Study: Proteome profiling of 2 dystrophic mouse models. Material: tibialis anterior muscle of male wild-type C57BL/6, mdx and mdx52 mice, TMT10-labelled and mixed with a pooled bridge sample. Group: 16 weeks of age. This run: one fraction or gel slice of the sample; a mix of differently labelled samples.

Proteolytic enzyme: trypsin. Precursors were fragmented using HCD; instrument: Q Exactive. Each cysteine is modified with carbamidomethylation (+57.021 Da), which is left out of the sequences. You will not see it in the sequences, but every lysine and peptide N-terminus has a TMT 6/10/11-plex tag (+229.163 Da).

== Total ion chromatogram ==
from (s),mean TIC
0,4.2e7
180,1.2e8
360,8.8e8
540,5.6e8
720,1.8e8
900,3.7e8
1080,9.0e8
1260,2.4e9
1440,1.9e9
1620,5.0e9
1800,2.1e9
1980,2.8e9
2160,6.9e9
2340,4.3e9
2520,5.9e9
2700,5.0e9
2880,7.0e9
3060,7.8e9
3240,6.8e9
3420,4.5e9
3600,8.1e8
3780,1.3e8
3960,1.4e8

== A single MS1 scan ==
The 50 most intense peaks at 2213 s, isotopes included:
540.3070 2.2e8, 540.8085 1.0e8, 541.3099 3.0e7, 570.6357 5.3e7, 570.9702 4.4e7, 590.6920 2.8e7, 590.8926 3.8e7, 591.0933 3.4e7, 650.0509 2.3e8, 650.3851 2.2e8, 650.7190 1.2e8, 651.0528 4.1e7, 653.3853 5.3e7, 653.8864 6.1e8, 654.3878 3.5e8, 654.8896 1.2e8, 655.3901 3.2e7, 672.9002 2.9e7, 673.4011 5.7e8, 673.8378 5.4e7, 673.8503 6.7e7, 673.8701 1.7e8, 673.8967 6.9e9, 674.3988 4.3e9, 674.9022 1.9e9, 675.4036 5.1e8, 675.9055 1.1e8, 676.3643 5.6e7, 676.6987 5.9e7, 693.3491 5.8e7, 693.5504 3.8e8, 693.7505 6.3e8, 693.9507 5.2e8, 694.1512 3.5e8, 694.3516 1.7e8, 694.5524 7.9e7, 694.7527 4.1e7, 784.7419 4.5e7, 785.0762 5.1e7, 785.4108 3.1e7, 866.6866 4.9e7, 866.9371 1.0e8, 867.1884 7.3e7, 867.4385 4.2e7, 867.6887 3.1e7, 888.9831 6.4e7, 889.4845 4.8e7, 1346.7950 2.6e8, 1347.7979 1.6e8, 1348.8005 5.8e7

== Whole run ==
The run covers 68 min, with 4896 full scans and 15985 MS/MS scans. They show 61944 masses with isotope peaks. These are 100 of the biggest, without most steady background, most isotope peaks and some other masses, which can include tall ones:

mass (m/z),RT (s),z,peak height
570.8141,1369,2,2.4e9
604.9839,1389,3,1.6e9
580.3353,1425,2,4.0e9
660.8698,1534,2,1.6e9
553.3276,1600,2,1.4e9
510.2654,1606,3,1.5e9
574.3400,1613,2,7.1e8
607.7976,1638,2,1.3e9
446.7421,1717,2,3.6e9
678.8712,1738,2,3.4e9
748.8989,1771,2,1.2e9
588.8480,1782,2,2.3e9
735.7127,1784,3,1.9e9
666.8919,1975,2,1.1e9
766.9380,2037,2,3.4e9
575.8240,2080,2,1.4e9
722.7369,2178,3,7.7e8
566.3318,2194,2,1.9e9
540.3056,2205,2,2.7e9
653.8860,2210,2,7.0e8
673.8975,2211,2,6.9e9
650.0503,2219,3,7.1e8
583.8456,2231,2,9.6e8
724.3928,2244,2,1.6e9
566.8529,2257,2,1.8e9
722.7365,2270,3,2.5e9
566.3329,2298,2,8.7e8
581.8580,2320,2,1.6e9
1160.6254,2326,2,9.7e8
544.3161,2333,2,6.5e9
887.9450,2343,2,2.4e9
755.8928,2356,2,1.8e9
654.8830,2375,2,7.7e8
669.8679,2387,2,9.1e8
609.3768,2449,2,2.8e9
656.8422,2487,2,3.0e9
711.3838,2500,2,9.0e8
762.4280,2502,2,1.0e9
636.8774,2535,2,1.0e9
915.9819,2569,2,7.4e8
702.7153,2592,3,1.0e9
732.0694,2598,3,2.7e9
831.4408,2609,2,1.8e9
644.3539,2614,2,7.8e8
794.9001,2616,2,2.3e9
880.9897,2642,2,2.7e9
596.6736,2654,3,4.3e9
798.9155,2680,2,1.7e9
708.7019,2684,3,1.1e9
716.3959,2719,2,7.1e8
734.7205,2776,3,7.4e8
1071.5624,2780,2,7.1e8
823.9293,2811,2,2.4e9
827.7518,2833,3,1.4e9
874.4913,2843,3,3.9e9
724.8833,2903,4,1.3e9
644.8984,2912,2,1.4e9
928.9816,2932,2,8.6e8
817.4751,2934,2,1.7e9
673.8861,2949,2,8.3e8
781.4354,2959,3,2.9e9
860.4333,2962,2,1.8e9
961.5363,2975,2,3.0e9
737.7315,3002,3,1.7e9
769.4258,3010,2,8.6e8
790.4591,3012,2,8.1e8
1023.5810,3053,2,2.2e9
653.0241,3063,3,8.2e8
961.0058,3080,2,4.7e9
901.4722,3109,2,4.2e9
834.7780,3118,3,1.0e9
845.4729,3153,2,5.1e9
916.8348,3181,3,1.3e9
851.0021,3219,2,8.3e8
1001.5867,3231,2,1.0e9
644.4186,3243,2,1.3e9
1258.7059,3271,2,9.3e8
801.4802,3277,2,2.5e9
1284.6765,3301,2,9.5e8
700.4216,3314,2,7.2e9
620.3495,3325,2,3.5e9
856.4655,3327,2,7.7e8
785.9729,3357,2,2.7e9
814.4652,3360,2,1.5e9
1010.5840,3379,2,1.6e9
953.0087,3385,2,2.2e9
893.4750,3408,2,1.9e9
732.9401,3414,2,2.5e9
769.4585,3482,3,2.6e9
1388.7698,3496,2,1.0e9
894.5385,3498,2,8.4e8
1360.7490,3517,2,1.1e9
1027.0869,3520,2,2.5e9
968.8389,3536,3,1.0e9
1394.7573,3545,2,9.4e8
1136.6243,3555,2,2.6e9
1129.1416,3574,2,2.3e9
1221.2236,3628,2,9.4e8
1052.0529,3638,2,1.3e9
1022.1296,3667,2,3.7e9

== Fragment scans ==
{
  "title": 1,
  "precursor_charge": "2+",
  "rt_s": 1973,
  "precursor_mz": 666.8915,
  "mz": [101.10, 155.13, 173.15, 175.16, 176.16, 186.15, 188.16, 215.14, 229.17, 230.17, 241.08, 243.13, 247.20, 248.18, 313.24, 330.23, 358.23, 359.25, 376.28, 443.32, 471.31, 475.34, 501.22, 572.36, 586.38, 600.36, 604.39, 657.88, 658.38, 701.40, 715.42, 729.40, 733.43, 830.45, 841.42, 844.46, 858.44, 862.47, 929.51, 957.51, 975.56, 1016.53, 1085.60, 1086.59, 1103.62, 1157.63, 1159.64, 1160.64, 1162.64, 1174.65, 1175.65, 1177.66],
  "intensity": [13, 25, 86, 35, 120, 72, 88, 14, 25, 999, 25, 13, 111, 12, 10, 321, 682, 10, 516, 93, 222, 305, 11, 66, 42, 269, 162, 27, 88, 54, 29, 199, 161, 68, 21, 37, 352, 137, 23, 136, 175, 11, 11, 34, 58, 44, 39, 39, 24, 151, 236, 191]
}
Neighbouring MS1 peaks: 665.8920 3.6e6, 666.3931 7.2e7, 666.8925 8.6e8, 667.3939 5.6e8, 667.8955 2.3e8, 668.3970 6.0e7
Assignment: QLEEEVK
Match probability: 99%
From: Myosin-2 (Myh2, G3UW82) (or a close relative)
Assignments:
230.17 whole tag
358.23 b1
376.28 y1
858.44 b5
330.23 a1
475.34 y2
600.36 b3
471.31 b2
729.40 b4
975.56 y6
604.39 y3
733.43 y4
862.47 y5
957.51 b6
443.32 a2
658.38 precursor-NH3++
830.45 a5
572.36 a3
701.40 a4
586.38 y3-H2O
844.46 y5-H2O
715.42 y4-H2O
657.88 precursor-H2O++
929.51 a6
841.42 b5-NH3
215.14 int LE-CO
243.13 int LE
501.22 int LEEE
359.25 y1-NH3

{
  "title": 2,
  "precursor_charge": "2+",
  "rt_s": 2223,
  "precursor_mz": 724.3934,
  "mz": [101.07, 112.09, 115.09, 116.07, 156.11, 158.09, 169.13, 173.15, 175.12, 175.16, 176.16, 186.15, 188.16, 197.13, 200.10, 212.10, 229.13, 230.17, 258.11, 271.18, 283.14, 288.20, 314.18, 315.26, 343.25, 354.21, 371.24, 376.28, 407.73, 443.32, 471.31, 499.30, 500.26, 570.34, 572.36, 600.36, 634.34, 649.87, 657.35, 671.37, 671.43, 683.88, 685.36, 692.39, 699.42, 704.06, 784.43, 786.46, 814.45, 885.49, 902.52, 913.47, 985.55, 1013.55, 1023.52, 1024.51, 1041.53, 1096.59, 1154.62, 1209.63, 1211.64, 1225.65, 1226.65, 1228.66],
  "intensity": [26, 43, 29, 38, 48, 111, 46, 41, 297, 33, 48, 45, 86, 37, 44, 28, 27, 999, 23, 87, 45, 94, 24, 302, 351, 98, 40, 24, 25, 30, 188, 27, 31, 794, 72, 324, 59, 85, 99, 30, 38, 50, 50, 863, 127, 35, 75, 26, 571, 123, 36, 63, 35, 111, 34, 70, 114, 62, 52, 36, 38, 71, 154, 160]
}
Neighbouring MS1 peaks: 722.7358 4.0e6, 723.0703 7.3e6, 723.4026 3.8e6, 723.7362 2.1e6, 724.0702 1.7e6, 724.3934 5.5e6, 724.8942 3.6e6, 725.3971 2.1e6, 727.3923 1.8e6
Assignment: IQEVDAQM(ox)LR
Match probability: 99%
From: Cytochrome b-c1 complex subunit 1, mitochondrial (Uqcrc1, Q9CZ13)
Assignments:
230.17 whole tag
692.39 precursor-CH4SO++
570.34 y5-CH4SO
814.45 b5
343.25 b1
600.36 b3
315.26 a1
175.12 y1
471.31 b2
699.42 b4
885.49 b6
1041.53 y9-CH4SO
158.09 y1-NH3
1013.55 b7
288.20 y2
271.18 y2-NH3
784.43 y7-CH4SO
572.36 a3
913.47 y8-CH4SO
1096.59 b8-CH4SO
634.34 y5
685.36 y6-CH4SO
112.09 imm(R-NH3)
371.24 y3-CH4SO
671.43 a4
985.55 a7
443.32 a2
499.30 y4-CH4SO
101.07 imm(Q)
786.46 a5

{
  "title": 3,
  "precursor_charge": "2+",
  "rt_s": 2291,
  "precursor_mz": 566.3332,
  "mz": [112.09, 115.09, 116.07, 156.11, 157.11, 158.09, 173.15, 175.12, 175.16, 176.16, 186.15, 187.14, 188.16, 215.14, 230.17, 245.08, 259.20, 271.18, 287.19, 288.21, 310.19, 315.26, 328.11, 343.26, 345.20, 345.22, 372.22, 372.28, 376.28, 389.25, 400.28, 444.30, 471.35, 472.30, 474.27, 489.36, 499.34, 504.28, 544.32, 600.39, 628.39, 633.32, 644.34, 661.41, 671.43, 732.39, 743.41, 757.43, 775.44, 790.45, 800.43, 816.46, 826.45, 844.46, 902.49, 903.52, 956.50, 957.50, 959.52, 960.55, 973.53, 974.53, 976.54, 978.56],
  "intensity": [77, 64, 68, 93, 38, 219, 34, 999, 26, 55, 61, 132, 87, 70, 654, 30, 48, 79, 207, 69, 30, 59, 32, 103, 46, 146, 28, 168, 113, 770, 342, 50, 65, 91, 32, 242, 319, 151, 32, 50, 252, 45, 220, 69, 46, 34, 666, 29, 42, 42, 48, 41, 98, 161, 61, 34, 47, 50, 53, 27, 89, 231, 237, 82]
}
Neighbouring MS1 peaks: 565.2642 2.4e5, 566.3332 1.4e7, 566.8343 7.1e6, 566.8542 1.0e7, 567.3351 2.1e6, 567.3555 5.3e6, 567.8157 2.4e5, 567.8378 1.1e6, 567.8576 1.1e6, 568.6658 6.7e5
Assignment: GLVEDTLR
Match probability: 99%
From: Plectin (Plec, Q9QXS1)
Assignments:
175.12 y1
389.25 y3
743.41 b5
230.17 whole tag
400.28 b2
499.34 b3
628.39 b4
158.09 y1-NH3
287.19 b1
372.28 a2
844.46 b6
504.28 y4
187.14 int TL-CO
826.45 b6-H2O
271.18 y2-NH3
112.09 imm(R-NH3)
215.14 int TL
288.21 y2
471.35 a3
600.39 a4
259.20 a1
633.32 y5
816.46 a6
157.11 y1-H2O
732.39 y6
245.08 int ED
372.22 y3-NH3

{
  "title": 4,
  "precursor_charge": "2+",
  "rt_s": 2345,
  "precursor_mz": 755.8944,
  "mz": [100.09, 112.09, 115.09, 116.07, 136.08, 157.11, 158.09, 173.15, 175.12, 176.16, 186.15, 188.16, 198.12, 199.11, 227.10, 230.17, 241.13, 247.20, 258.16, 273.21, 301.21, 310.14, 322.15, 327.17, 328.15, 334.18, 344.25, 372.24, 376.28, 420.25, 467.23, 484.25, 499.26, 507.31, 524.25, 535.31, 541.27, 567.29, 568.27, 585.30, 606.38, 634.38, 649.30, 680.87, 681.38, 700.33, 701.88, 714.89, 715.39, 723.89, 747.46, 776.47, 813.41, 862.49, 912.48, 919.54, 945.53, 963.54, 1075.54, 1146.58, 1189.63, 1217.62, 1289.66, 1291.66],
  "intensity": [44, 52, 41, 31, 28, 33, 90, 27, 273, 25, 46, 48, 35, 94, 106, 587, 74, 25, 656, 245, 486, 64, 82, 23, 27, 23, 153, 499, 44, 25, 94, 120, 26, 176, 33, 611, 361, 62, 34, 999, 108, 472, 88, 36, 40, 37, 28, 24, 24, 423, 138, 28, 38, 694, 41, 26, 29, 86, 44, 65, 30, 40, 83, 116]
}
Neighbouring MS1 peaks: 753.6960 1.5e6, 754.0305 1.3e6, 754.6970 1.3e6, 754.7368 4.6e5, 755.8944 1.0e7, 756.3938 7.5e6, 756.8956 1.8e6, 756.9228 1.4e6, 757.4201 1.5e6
Assignment: AAYVLDTPEM(ox)R
Match probability: 99%
From: Nebulin (Neb, A0A571BF58)
Assignments:
585.30 y5-CH4SO
862.49 b6
258.16 y2-CH4SO
535.31 b3
230.17 whole tag
372.24 b2
301.21 b1
634.38 b4
723.89 precursor-CH4SO++
175.12 y1
273.21 a1
507.31 a3
344.25 a2
747.46 b5
484.25 y4-CH4SO
606.38 a4
227.10 int PE
199.11 int TP
158.09 y1-NH3
649.30 y5
963.54 b7
322.15 y2
1146.58 y10-CH4SO
310.14 int TPE-H2O
112.09 imm(R-NH3)
1075.54 y9-CH4SO
912.48 y8-CH4SO
813.41 y7-CH4SO
700.33 y6-CH4SO
157.11 y1-H2O
1189.63 b9
945.53 b7-H2O
136.08 imm(Y)
328.15 int TPE
334.18 int AYV

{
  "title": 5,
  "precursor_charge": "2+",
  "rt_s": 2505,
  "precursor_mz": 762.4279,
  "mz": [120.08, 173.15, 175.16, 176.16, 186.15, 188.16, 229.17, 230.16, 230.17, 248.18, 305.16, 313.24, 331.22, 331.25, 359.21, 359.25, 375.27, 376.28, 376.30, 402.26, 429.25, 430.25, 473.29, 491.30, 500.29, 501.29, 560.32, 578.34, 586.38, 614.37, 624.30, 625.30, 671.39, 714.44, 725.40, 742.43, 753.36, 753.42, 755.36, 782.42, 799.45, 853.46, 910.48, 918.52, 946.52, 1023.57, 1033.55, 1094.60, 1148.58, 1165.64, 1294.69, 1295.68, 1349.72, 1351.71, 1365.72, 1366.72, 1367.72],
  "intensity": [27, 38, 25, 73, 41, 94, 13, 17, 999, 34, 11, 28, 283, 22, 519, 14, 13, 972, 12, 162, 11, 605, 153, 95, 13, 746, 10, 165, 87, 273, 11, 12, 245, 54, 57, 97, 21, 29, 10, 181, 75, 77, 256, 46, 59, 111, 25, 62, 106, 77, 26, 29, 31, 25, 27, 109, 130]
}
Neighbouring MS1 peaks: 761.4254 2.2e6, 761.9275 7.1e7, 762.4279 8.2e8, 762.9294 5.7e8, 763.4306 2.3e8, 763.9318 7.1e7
Assignment: EAALGAGFSDK
Match probability: 99%
From: Trifunctional enzyme subunit beta, mitochondrial (Hadhb, Q99JY0)
Assignments:
230.17 whole tag
376.28 y1
501.29 b3
430.25 b2
359.21 b1
331.22 a1
614.37 b4
910.48 y7
671.39 b5
782.42 y5
578.34 y3
402.26 a2
473.29 a3
1023.57 y8
1148.58 b10
742.43 b6
491.30 y2
586.38 a4
853.46 y6
1165.64 y10
799.45 b7
1094.60 y9
946.52 b8
725.40 y4
714.44 a6
918.52 a8
753.42 precursor-H2O++
120.08 imm(F)
1033.55 b9
359.25 y1-NH3
560.32 y3-H2O

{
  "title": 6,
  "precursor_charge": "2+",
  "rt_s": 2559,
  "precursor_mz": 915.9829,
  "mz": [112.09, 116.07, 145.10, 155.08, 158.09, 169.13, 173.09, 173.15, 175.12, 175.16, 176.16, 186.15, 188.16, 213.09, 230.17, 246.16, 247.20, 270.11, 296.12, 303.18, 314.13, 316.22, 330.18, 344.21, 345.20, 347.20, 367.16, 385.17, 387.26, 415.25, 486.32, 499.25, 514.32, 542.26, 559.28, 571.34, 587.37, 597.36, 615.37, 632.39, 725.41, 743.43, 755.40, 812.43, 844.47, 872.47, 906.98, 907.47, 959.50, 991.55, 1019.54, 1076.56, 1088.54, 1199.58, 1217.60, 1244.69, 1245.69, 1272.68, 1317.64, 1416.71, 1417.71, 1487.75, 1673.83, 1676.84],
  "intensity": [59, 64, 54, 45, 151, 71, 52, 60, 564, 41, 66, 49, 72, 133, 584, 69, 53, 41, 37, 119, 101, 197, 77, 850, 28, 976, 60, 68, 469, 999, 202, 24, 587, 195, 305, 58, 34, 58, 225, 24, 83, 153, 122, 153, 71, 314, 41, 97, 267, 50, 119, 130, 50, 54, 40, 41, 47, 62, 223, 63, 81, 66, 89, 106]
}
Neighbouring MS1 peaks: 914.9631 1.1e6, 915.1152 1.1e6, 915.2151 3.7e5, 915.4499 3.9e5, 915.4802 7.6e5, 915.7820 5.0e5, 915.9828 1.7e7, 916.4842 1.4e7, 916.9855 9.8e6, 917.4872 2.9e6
Assignment: NAVTQEFGPVPDTAR
Match probability: 99%
From: Aconitate hydratase, mitochondrial (Aco2, Q99KI0)
Assignments:
415.25 b2
347.20 y3
344.21 b1
514.32 b3
230.17 whole tag
175.12 y1
387.26 a2
872.47 b6
559.28 y5
959.50 y9
615.37 b4
1317.64 y12
486.32 a3
316.22 a1
542.26 y5-NH3
743.43 b5
812.43 y8
158.09 y1-NH3
213.09 int PD
1076.56 b8
755.40 y7
1019.54 b7
314.13 int PDT
907.47 precursor-NH3++
725.41 b5-H2O
1417.71 y13 13C
330.18 y3-NH3
844.47 a6
246.16 y2
385.17 int PDTA
1487.75 y14
1416.71 y13
1272.68 b10
112.09 imm(R-NH3)
597.36 b4-H2O
1199.58 y11-NH3
145.10 int TA-CO
173.09 int TA
1088.54 y10
991.55 a7
1245.69 a10 13C
155.08 int GP
1244.69 a10
906.98 precursor-H2O++
296.12 int PDT-H2O
587.37 a4

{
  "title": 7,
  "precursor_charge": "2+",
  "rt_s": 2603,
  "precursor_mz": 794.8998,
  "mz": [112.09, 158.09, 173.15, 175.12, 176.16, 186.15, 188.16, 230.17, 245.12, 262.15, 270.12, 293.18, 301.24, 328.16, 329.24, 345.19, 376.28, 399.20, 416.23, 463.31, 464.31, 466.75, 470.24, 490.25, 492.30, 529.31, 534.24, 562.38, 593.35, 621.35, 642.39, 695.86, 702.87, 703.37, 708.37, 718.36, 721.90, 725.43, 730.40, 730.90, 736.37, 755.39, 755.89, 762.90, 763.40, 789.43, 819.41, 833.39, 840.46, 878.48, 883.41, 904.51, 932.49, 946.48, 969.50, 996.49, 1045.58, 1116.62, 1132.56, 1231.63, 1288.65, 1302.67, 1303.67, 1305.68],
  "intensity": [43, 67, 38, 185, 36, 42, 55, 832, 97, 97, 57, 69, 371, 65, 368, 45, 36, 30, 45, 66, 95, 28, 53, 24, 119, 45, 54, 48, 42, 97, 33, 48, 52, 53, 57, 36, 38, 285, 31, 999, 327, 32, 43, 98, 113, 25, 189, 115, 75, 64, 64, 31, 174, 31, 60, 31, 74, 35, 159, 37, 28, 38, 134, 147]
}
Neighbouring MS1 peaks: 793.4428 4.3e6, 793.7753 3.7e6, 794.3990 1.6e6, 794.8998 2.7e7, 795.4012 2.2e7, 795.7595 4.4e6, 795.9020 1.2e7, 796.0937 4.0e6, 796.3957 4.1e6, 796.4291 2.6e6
Assignment: VYEDM(ox)ILAM(ox)SR
Match probability: 99%
From: Myomesin 2 (Myom2, Q14BI5)
Assignments:
230.17 whole tag
301.24 a1
329.24 b1
736.37 b4
819.41 b5-CH4SO
175.12 y1
932.49 b6-CH4SO
492.30 b2
763.40 precursor-CH4SO++ 13C
762.90 precursor-CH4SO++
621.35 b3
262.15 y2
245.12 y2-NH3
464.31 a2
1045.58 b7-CH4SO
158.09 y1-NH3
883.41 b5
708.37 a4
345.19 y6-NH3++
416.23 y4-CH4SO
529.31 y5-CH4SO
112.09 imm(R-NH3)
593.35 a3
718.36 b4-H2O
1116.62 b8-CH4SO
642.39 y6-CH4SO
996.49 b6
789.43 y7-CH4SO

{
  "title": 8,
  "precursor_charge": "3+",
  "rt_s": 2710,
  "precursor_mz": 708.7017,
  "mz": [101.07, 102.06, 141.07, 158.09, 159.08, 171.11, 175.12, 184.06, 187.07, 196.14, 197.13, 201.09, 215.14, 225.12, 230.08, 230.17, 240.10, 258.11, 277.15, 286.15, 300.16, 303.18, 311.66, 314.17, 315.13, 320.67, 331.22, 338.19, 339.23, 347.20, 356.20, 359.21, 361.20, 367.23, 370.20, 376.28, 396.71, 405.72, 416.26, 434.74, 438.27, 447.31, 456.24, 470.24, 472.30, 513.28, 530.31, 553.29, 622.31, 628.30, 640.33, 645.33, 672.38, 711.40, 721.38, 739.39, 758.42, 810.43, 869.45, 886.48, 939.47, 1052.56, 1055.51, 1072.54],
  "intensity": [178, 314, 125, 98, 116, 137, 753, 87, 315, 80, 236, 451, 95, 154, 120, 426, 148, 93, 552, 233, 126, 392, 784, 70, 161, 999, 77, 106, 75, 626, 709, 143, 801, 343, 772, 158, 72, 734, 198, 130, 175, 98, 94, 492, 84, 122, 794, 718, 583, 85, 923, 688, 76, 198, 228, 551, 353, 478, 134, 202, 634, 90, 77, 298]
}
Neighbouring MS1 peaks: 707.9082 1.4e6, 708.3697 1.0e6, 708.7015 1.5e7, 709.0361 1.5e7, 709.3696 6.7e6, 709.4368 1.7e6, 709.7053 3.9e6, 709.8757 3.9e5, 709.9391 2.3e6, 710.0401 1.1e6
Assignment: HADSVAELGEQIDNLQR
Match probability: 99%
From: Myosin-4 (Myh4, Q5SX39) (or a close relative)
Assignments:
320.67 b4++
640.33 b4
361.20 b5-H2O++
530.31 y4
311.66 b4-H2O++
370.20 b5++
175.12 y1
405.72 b6++
553.29 b3
645.33 y5
939.47 b7
622.31 b4-H2O
277.15 b3++
739.39 b5
470.24 b7++
810.43 b6
201.09 int AE
230.17 whole tag
303.18 y2
758.42 y6
367.23 b1
187.07 int AD
102.06 imm(E)
1072.54 y9
286.15 y2-NH3
721.38 b5-H2O
886.48 y7
711.40 a5
416.26 y3
101.07 imm(Q)
438.27 b2
315.13 int GEQ
240.10 int EQ-H2O
171.11 int VA
869.45 y7-NH3
434.74 y7-H2O++
300.16 int VAE
513.28 y4-NH3
230.08 int DN
159.08 int AD-CO
158.09 y1-NH3
456.24 int IDNL
258.11 int EQ
1052.56 b8
628.30 y5-NH3
1055.51 y9-NH3
339.23 a1
396.71 b6-H2O++
314.17 int AEL

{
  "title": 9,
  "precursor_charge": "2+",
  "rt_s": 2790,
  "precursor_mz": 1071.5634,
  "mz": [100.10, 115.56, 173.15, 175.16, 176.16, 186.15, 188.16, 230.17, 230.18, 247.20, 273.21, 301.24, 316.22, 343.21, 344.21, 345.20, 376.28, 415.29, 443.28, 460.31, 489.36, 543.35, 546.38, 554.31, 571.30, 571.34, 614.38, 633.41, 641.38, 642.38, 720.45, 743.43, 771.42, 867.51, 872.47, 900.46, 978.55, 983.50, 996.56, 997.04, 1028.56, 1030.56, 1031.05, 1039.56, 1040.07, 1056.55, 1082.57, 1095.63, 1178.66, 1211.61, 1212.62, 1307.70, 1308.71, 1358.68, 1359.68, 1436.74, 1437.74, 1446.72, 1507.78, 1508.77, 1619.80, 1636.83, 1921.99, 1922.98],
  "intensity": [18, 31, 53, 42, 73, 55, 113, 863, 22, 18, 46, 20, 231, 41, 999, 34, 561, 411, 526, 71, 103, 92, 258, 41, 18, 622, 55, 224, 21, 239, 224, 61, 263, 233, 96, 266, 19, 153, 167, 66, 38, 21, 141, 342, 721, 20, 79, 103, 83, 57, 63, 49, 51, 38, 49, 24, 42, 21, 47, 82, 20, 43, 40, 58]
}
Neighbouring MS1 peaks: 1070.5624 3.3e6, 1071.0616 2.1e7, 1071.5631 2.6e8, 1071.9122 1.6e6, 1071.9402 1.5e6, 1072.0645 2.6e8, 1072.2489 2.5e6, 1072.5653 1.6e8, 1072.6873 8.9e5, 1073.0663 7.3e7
Assignment: NVQAEEM(ox)VEFSSGLK
Match probability: 99%
From: ATP synthase F(1) complex subunit alpha, mitochondrial (Atp5f1a, Q03265)
Assignments:
344.21 b1
230.17 whole tag
1040.07 precursor-CH4SO++ 13C
571.34 b3
376.28 y1
443.28 b2
415.29 a2
1039.56 precursor-CH4SO++
900.46 b6
771.42 b5
546.38 y3
642.38 b4
867.51 y6
316.22 a1
633.41 y4
720.45 y5
996.56 y7
983.50 b7-CH4SO
1095.63 y8
489.36 y2
872.47 a6
543.35 a3
1178.66 y9-CH4SO
1508.77 y12-CH4SO 13C
1082.57 b8-CH4SO
1212.62 b9-CH4SO 13C
743.43 a5
1211.61 b9-CH4SO
614.38 a4
1308.71 y10-CH4SO 13C
1359.68 b10-CH4SO 13C
1307.70 y10-CH4SO
1507.78 y12-CH4SO
1437.74 y11-CH4SO 13C
554.31 b3-NH3
1358.68 b10-CH4SO
1436.74 y11-CH4SO
978.55 y7-H2O

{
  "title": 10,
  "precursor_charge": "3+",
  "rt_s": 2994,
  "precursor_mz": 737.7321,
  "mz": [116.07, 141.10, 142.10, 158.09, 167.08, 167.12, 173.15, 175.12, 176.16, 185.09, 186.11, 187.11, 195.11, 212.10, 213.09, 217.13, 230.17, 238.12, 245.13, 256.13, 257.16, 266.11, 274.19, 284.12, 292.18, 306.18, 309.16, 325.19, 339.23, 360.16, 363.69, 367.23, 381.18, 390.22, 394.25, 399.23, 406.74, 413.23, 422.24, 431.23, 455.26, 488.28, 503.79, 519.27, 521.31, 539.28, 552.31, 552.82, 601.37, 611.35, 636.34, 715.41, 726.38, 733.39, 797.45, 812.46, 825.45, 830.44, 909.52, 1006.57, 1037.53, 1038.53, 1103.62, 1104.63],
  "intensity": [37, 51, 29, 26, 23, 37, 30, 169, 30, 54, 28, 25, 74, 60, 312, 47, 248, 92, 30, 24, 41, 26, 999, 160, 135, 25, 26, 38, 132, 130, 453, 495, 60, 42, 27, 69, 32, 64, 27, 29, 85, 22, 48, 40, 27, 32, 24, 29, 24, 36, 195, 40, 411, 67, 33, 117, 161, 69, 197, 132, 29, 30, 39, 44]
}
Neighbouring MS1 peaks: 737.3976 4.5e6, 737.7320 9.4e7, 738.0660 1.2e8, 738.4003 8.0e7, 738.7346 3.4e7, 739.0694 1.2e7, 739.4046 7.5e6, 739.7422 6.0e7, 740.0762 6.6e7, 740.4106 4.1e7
Assignment: HPFDVPDAPPPPNIVDVR
Match probability: 99%
From: Titin (Ttn, A2ASS6)
Assignments:
274.19 y2
367.23 b1
363.69 b4++
726.38 b4
213.09 int PD
230.17 whole tag
909.52 y8
636.34 y12-H2O++
175.12 y1
825.45 b5
284.12 int PDA
292.18 y5-H2O++
339.23 a1
1006.57 y9
360.16 int PFD
812.46 y7
455.26 y8++
195.11 y3++
413.23 b5++
381.18 int PDAP
212.10 int PN
185.09 int PD-CO
503.79 y9++
217.13 int PF-CO
1104.63 y10 13C
257.16 y2-NH3
715.41 y6
519.27 b7++
1103.62 y10
325.19 int PNI
611.35 b3
797.45 a5
406.74 y7++
539.28 int PNIVD
245.13 int PF
1038.53 b7 13C
552.82 y10++ 13C
1037.53 b7
521.31 int PPNIV
422.24 int PPNI
309.16 int PPN
158.09 y1-NH3
306.18 b3++
601.37 y5
552.31 y10++
488.28 y4

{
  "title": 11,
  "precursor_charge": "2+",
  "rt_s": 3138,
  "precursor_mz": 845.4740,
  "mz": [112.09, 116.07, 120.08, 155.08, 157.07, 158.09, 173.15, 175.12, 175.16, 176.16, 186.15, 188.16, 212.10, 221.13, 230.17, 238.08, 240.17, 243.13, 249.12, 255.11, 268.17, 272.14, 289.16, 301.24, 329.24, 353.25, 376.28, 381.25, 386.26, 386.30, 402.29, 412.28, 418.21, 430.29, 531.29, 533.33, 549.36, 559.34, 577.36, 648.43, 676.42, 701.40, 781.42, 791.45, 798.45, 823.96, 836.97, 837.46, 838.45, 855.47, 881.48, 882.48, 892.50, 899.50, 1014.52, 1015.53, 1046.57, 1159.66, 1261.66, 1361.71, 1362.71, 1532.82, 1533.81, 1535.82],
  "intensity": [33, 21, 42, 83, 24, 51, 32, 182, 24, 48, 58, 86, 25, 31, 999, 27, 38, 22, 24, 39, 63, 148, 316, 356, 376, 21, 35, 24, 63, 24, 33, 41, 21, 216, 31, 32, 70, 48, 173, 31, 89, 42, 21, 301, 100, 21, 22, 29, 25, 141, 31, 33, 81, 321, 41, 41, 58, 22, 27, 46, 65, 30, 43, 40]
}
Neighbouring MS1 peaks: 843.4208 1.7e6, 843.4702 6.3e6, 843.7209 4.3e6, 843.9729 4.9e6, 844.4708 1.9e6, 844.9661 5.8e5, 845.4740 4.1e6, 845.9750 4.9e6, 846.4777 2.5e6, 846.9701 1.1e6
Assignment: VTFVDTPGIIENR
Match probability: 99%
From: Sarcalumenin (Srl, Q7TQ48)
Assignments:
230.17 whole tag
329.24 b1
301.24 a1
899.50 y8
289.16 y2
791.45 b5
430.29 b2
175.12 y1
577.36 b3
272.14 y2-NH3
798.45 y7
676.42 b4
155.08 int PG
892.50 b6
549.36 a3
1362.71 y12 13C
268.17 int PGI
1046.57 b8
158.09 y1-NH3
559.34 b3-H2O
1361.71 y12
120.08 imm(F)
701.40 y6
1015.53 y9 13C
412.28 b2-H2O
1014.52 y9
112.09 imm(R-NH3)
402.29 a2
882.48 y8-NH3
221.13 int TF-CO
531.29 y4
881.48 y8-H2O
648.43 a4
381.25 int PGII
249.12 int TF
243.13 int IE
1159.66 b9
418.21 y3
781.42 y7-NH3

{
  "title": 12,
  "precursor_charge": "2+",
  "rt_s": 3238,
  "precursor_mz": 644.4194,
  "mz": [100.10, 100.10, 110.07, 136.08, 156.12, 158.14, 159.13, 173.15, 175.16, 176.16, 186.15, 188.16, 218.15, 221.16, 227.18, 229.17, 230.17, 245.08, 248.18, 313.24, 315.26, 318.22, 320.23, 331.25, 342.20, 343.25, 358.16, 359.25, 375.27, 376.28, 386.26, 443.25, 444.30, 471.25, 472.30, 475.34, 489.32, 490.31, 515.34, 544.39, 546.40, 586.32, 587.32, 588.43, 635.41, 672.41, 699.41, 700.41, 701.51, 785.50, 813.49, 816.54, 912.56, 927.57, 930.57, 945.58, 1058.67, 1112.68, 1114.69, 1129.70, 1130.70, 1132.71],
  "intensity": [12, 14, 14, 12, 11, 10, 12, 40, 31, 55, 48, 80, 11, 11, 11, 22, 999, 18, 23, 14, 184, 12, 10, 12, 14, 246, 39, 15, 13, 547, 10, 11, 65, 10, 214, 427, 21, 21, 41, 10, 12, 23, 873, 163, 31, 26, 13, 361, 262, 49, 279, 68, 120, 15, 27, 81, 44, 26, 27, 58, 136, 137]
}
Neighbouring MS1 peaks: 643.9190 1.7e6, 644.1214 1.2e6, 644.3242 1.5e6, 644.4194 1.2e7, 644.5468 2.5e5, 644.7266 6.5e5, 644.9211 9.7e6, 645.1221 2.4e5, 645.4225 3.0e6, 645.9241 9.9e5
Assignment: LEDLIVK
Match probability: 99%
From: Acetyl-CoA acetyltransferase, mitochondrial (Acat1, Q8QZT1)
Assignments:
230.17 whole tag
587.32 b3
376.28 y1
475.34 y2
700.41 b4
813.49 b5
701.51 y4
343.25 b1
472.30 b2
315.26 a1
588.43 y3
912.56 b6
945.58 y6
816.54 y5
444.30 a2
785.50 a5
358.16 int EDL
635.41 precursor-H2O++
672.41 a4
245.08 int ED
927.57 y6-H2O
359.25 y1-NH3
342.20 int DLI
227.18 int LI
471.25 int EDLI

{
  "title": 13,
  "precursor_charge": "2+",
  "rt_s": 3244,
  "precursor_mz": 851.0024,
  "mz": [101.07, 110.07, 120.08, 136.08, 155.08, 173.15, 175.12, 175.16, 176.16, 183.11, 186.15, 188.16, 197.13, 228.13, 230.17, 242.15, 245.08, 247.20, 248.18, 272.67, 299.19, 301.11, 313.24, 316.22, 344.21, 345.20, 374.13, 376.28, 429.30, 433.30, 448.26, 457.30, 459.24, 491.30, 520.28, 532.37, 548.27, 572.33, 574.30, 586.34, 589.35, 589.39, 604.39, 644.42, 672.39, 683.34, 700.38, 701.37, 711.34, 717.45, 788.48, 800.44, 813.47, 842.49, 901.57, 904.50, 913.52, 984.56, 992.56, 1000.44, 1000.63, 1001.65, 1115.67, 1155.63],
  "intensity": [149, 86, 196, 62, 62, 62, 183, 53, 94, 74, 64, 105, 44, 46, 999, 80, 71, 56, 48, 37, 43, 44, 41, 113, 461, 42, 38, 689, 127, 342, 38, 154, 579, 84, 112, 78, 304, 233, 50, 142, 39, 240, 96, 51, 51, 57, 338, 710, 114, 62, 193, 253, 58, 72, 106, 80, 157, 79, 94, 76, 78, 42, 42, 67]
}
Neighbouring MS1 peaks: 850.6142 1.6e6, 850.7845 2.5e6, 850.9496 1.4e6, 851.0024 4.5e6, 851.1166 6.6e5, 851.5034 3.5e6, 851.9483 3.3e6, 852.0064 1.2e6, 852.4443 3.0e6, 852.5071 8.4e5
Assignment: NIEDVIAQGVGK
Match probability: 99%
From: Large ribosomal subunit protein P2 (Rplp2, P99027)
Assignments:
230.17 whole tag
701.37 b4
376.28 y1
344.21 b1
433.30 y2
800.44 b5
589.39 y4
788.48 y6
913.52 b6
457.30 b2
101.07 imm(Q)
586.34 b3
429.30 a2
316.22 a1
901.57 y7
984.56 b7
1000.63 y8
532.37 y3
842.49 precursor-NH3++
245.08 int ED
717.45 y5
1115.67 y9

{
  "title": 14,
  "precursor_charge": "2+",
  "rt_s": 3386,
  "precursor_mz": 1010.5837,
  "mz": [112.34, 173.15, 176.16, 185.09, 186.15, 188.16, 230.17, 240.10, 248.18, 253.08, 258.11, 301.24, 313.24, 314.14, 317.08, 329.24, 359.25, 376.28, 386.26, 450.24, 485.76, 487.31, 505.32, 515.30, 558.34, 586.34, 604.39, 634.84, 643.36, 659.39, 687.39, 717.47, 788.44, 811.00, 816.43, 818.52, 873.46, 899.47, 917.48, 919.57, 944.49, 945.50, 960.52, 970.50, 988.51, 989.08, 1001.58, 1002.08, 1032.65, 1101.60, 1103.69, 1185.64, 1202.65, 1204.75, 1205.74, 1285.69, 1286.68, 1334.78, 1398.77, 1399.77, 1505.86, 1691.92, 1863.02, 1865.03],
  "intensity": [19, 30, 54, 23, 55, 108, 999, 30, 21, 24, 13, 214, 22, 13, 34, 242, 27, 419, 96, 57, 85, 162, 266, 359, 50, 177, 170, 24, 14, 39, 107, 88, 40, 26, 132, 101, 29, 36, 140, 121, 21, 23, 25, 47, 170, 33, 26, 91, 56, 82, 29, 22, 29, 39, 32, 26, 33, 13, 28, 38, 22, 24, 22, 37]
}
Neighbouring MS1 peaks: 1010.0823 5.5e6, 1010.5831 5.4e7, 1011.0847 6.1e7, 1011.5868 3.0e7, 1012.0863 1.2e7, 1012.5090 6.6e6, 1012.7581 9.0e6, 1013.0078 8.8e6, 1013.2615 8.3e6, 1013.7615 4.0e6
Assignment: VGEATETALTTLVEK
Match probability: 99%
From: Sarcoplasmic/endoplasmic reticulum calcium ATPase 1 (Atp2a1, Q8R429)
Assignments:
230.17 whole tag
376.28 y1
515.30 b3
505.32 y2
329.24 b1
301.24 a1
586.34 b4
988.51 b8
604.39 y3
487.31 a3
917.48 b7
816.43 b6
919.57 y6
687.39 b5
818.52 y5
386.26 b2
1002.08 precursor-NH3++
717.47 y4
1101.60 b9
1032.65 y7
558.34 a4
970.50 b8-H2O
788.44 a6
659.39 a5
1399.77 b12-H2O 13C
899.47 b7-H2O
1286.68 b11-H2O 13C
240.10 int GEA-H2O
1202.65 b10
1103.69 y8
1398.77 b12-H2O
359.25 y1-NH3
1285.69 b11-H2O
1001.58 precursor-H2O++
960.52 a8
1691.92 y14
1505.86 y12
258.11 int GEA

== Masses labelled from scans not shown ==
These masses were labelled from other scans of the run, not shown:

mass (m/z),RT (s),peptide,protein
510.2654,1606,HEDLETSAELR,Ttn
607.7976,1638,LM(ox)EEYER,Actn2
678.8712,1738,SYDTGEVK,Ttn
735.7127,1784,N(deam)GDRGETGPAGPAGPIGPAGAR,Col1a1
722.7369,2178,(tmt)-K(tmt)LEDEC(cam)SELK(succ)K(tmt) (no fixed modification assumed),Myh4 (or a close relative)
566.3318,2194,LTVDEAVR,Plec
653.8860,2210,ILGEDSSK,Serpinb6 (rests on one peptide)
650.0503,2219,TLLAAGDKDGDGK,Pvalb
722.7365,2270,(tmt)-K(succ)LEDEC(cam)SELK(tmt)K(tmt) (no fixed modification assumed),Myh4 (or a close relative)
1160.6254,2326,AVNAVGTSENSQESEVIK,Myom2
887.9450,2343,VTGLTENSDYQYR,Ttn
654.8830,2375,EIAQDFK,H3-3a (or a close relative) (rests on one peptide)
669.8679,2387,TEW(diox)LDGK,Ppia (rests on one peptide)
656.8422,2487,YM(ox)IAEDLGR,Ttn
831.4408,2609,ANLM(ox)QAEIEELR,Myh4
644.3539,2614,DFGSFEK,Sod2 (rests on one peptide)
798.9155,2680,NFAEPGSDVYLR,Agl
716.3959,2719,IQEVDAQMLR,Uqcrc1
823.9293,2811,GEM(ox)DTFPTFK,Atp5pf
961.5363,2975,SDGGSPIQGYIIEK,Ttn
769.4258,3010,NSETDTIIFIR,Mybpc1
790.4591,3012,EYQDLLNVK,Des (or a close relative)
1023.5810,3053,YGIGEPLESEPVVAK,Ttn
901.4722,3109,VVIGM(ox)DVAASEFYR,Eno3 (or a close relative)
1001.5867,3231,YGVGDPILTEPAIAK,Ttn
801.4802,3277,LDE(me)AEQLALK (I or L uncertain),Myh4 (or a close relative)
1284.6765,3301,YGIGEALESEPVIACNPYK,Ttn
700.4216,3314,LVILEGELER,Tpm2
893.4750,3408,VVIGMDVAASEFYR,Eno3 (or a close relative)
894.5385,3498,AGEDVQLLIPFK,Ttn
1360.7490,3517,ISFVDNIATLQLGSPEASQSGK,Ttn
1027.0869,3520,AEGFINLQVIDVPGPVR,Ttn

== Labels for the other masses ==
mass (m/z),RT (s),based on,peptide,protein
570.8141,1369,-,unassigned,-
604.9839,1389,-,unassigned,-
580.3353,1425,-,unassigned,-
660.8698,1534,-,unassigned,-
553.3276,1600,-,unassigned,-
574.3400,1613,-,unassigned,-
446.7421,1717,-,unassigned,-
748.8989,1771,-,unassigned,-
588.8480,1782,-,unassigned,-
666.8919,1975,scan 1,QLEEEVK,Myh2 (or a close relative)
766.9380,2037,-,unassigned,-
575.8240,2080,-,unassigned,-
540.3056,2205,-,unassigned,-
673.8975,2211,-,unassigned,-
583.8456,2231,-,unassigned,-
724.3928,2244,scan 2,IQEVDAQM(ox)LR,Uqcrc1
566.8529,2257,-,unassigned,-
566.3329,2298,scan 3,GLVEDTLR,Plec
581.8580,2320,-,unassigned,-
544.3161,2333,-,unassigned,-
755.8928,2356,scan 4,AAYVLDTPEM(ox)R,Neb
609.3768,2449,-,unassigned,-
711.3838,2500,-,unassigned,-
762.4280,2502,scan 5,EAALGAGFSDK,Hadhb
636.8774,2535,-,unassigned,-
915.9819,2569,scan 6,NAVTQEFGPVPDTAR,Aco2
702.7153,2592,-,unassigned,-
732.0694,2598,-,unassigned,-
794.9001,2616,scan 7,VYEDM(ox)ILAM(ox)SR,Myom2
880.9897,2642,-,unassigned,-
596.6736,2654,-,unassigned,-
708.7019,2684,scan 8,HADSVAELGEQIDNLQR,Myh4 (or a close relative)
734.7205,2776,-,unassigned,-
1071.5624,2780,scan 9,NVQAEEM(ox)VEFSSGLK,Atp5f1a
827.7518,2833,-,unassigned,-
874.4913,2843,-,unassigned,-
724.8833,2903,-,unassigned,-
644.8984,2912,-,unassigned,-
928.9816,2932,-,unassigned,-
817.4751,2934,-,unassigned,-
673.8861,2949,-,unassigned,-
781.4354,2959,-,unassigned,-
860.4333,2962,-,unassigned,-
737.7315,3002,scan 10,HPFDVPDAPPPPNIVDVR,Ttn
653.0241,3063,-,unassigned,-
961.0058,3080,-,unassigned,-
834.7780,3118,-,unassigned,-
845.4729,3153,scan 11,VTFVDTPGIIENR,Srl
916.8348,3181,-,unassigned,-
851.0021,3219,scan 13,NIEDVIAQGVGK,Rplp2
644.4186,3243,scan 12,LEDLIVK,Acat1
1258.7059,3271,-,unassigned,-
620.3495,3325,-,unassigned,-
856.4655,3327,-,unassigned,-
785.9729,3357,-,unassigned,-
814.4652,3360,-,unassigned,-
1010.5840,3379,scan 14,VGEATETALTTLVEK,Atp2a1
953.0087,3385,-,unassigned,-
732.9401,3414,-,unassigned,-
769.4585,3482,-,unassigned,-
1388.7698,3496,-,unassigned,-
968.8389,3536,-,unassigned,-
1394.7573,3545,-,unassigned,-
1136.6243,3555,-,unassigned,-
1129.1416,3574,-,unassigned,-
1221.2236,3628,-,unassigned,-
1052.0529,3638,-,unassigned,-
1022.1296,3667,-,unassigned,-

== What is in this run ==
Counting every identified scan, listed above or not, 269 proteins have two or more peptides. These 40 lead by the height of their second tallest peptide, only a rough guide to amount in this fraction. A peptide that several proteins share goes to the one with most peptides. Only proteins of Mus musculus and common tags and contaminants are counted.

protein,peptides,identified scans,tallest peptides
"Titin (Ttn, A2ASS6)",200,272,3.4e9 3.0e9 3.0e9
"Myosin-4 (Myh4, Q5SX39)",84,172,2.5e9 2.5e9 1.8e9
"Myomesin 2 (Myom2, Q14BI5)",14,23,2.3e9 9.7e8 1.1e8
"Plectin (Plec, Q9QXS1)",27,34,1.9e9 8.7e8 6.7e8
"Sarcoplasmic/endoplasmic reticulum calcium ATPase 1 (Atp2a1, Q8R429)",20,30,1.6e9 7.0e8 2.2e8
"Myosin regulatory light chain 11 (Myl11, P97457)",16,29,5.5e8 5.3e8 3.4e8
"Myosin-1 (Myh1, Q5SX40)",27,46,7.5e8 5.1e8 3.5e8
"Beta-enolase (Eno3, P21550)",8,25,4.2e9 5.0e8 4.3e8
"Actin, aortic smooth muscle (Acta2, P62737) (or a close relative)",11,17,3.9e8 3.2e8 3.1e8
"Trifunctional enzyme subunit beta, mitochondrial (Hadhb, Q99JY0)",2,3,1.0e9 2.7e8
"Myosin-binding protein C, fast-type (Mybpc2, Q5XKE0)",13,15,2.6e8 2.5e8 6.3e7
"Fructose-bisphosphate aldolase A (Aldoa, P05064)",10,12,3.9e8 2.4e8 5.6e7
"Nebulin (Neb, A0A571BF58)",86,103,1.8e9 2.3e8 1.9e8
"Adenylate kinase isoenzyme 1 (Ak1, Q9R0Y5)",7,9,2.8e8 2.2e8 1.8e7
"Sarcalumenin (Srl, Q7TQ48)",6,9,5.1e9 2.1e8 3.0e7
"Troponin C, skeletal muscle (Tnnc2, P20801)",7,23,4.0e9 2.0e8 2.7e7
"ATP synthase F(1) complex subunit alpha, mitochondrial (Atp5f1a, Q03265)",8,29,7.1e8 1.8e8 1.5e8
"AMP deaminase 1 (Ampd1, Q3V1D3)",9,12,2.5e8 1.7e8 2.7e7
"Transaldolase (Taldo1, Q93092)",2,4,1.8e8 1.3e8
"Tropomyosin beta chain (Tpm2, P58774)",22,36,7.2e9 1.1e8 4.9e7
"Glycogen phosphorylase, muscle form (Pygm, Q9WUB3)",15,18,2.4e8 1.1e8 8.0e7
"Troponin T, fast skeletal muscle (Tnnt3, Q9QZ47)",6,9,2.1e8 1.0e8 1.7e7
"Pyruvate kinase PKM (Pkm, P52480)",7,8,1.1e8 1.0e8 6.8e7
"UTP--glucose-1-phosphate uridylyltransferase (Ugp2, Q91ZJ5)",4,4,1.8e8 9.4e7 4.3e6
"Creatine kinase M-type (Ckm, P07310)",7,7,1.2e8 9.2e7 1.6e7
"Cullin-5 (Cul5, Q9D5V5)",3,3,1.2e8 8.0e7 4.7e7
"Alpha-actinin-3 (Actn3, O88990)",13,16,1.1e8 7.9e7 4.4e7
"Citrate synthase, mitochondrial (Cs, Q9CZU6)",3,4,7.5e7 7.4e7 2.6e7
"Cytochrome b-c1 complex subunit 1, mitochondrial (Uqcrc1, Q9CZ13)",5,10,1.6e9 7.3e7 1.2e7
"Myosin-2 (Myh2, G3UW82)",5,8,1.1e9 7.0e7 2.1e7
"Tropomyosin alpha-1 chain (Tpm1, P58771)",11,14,1.1e8 6.4e7 6.1e7
"Collagen alpha-1(I) chain (Col1a1, P11087)",4,11,1.9e9 6.3e7 4.8e6
"Glycogen debranching enzyme (Agl, F8VPN4)",7,8,1.7e9 6.3e7 5.5e6
"Synaptopodin-2 (Synpo2, Q91YE8)",2,2,1.1e8 6.3e7
"Malate dehydrogenase, cytoplasmic (Mdh1, P14152)",3,3,1.7e8 6.1e7 3.1e6
"Muscular LMNA-interacting protein (Mlip, Q5FW52)",2,2,3.5e8 6.1e7
"Aconitate hydratase, mitochondrial (Aco2, Q99KI0)",10,12,7.4e8 6.0e7 5.0e7
"Dysferlin (Dysf, Q9ESD7)",4,5,1.6e8 6.0e7 4.4e7
"Peroxiredoxin-1 (Prdx1, P35700)",4,4,1.1e8 5.9e7 4.5e7
"Albumin (Alb, P07724)",8,10,4.1e8 5.6e7 3.9e7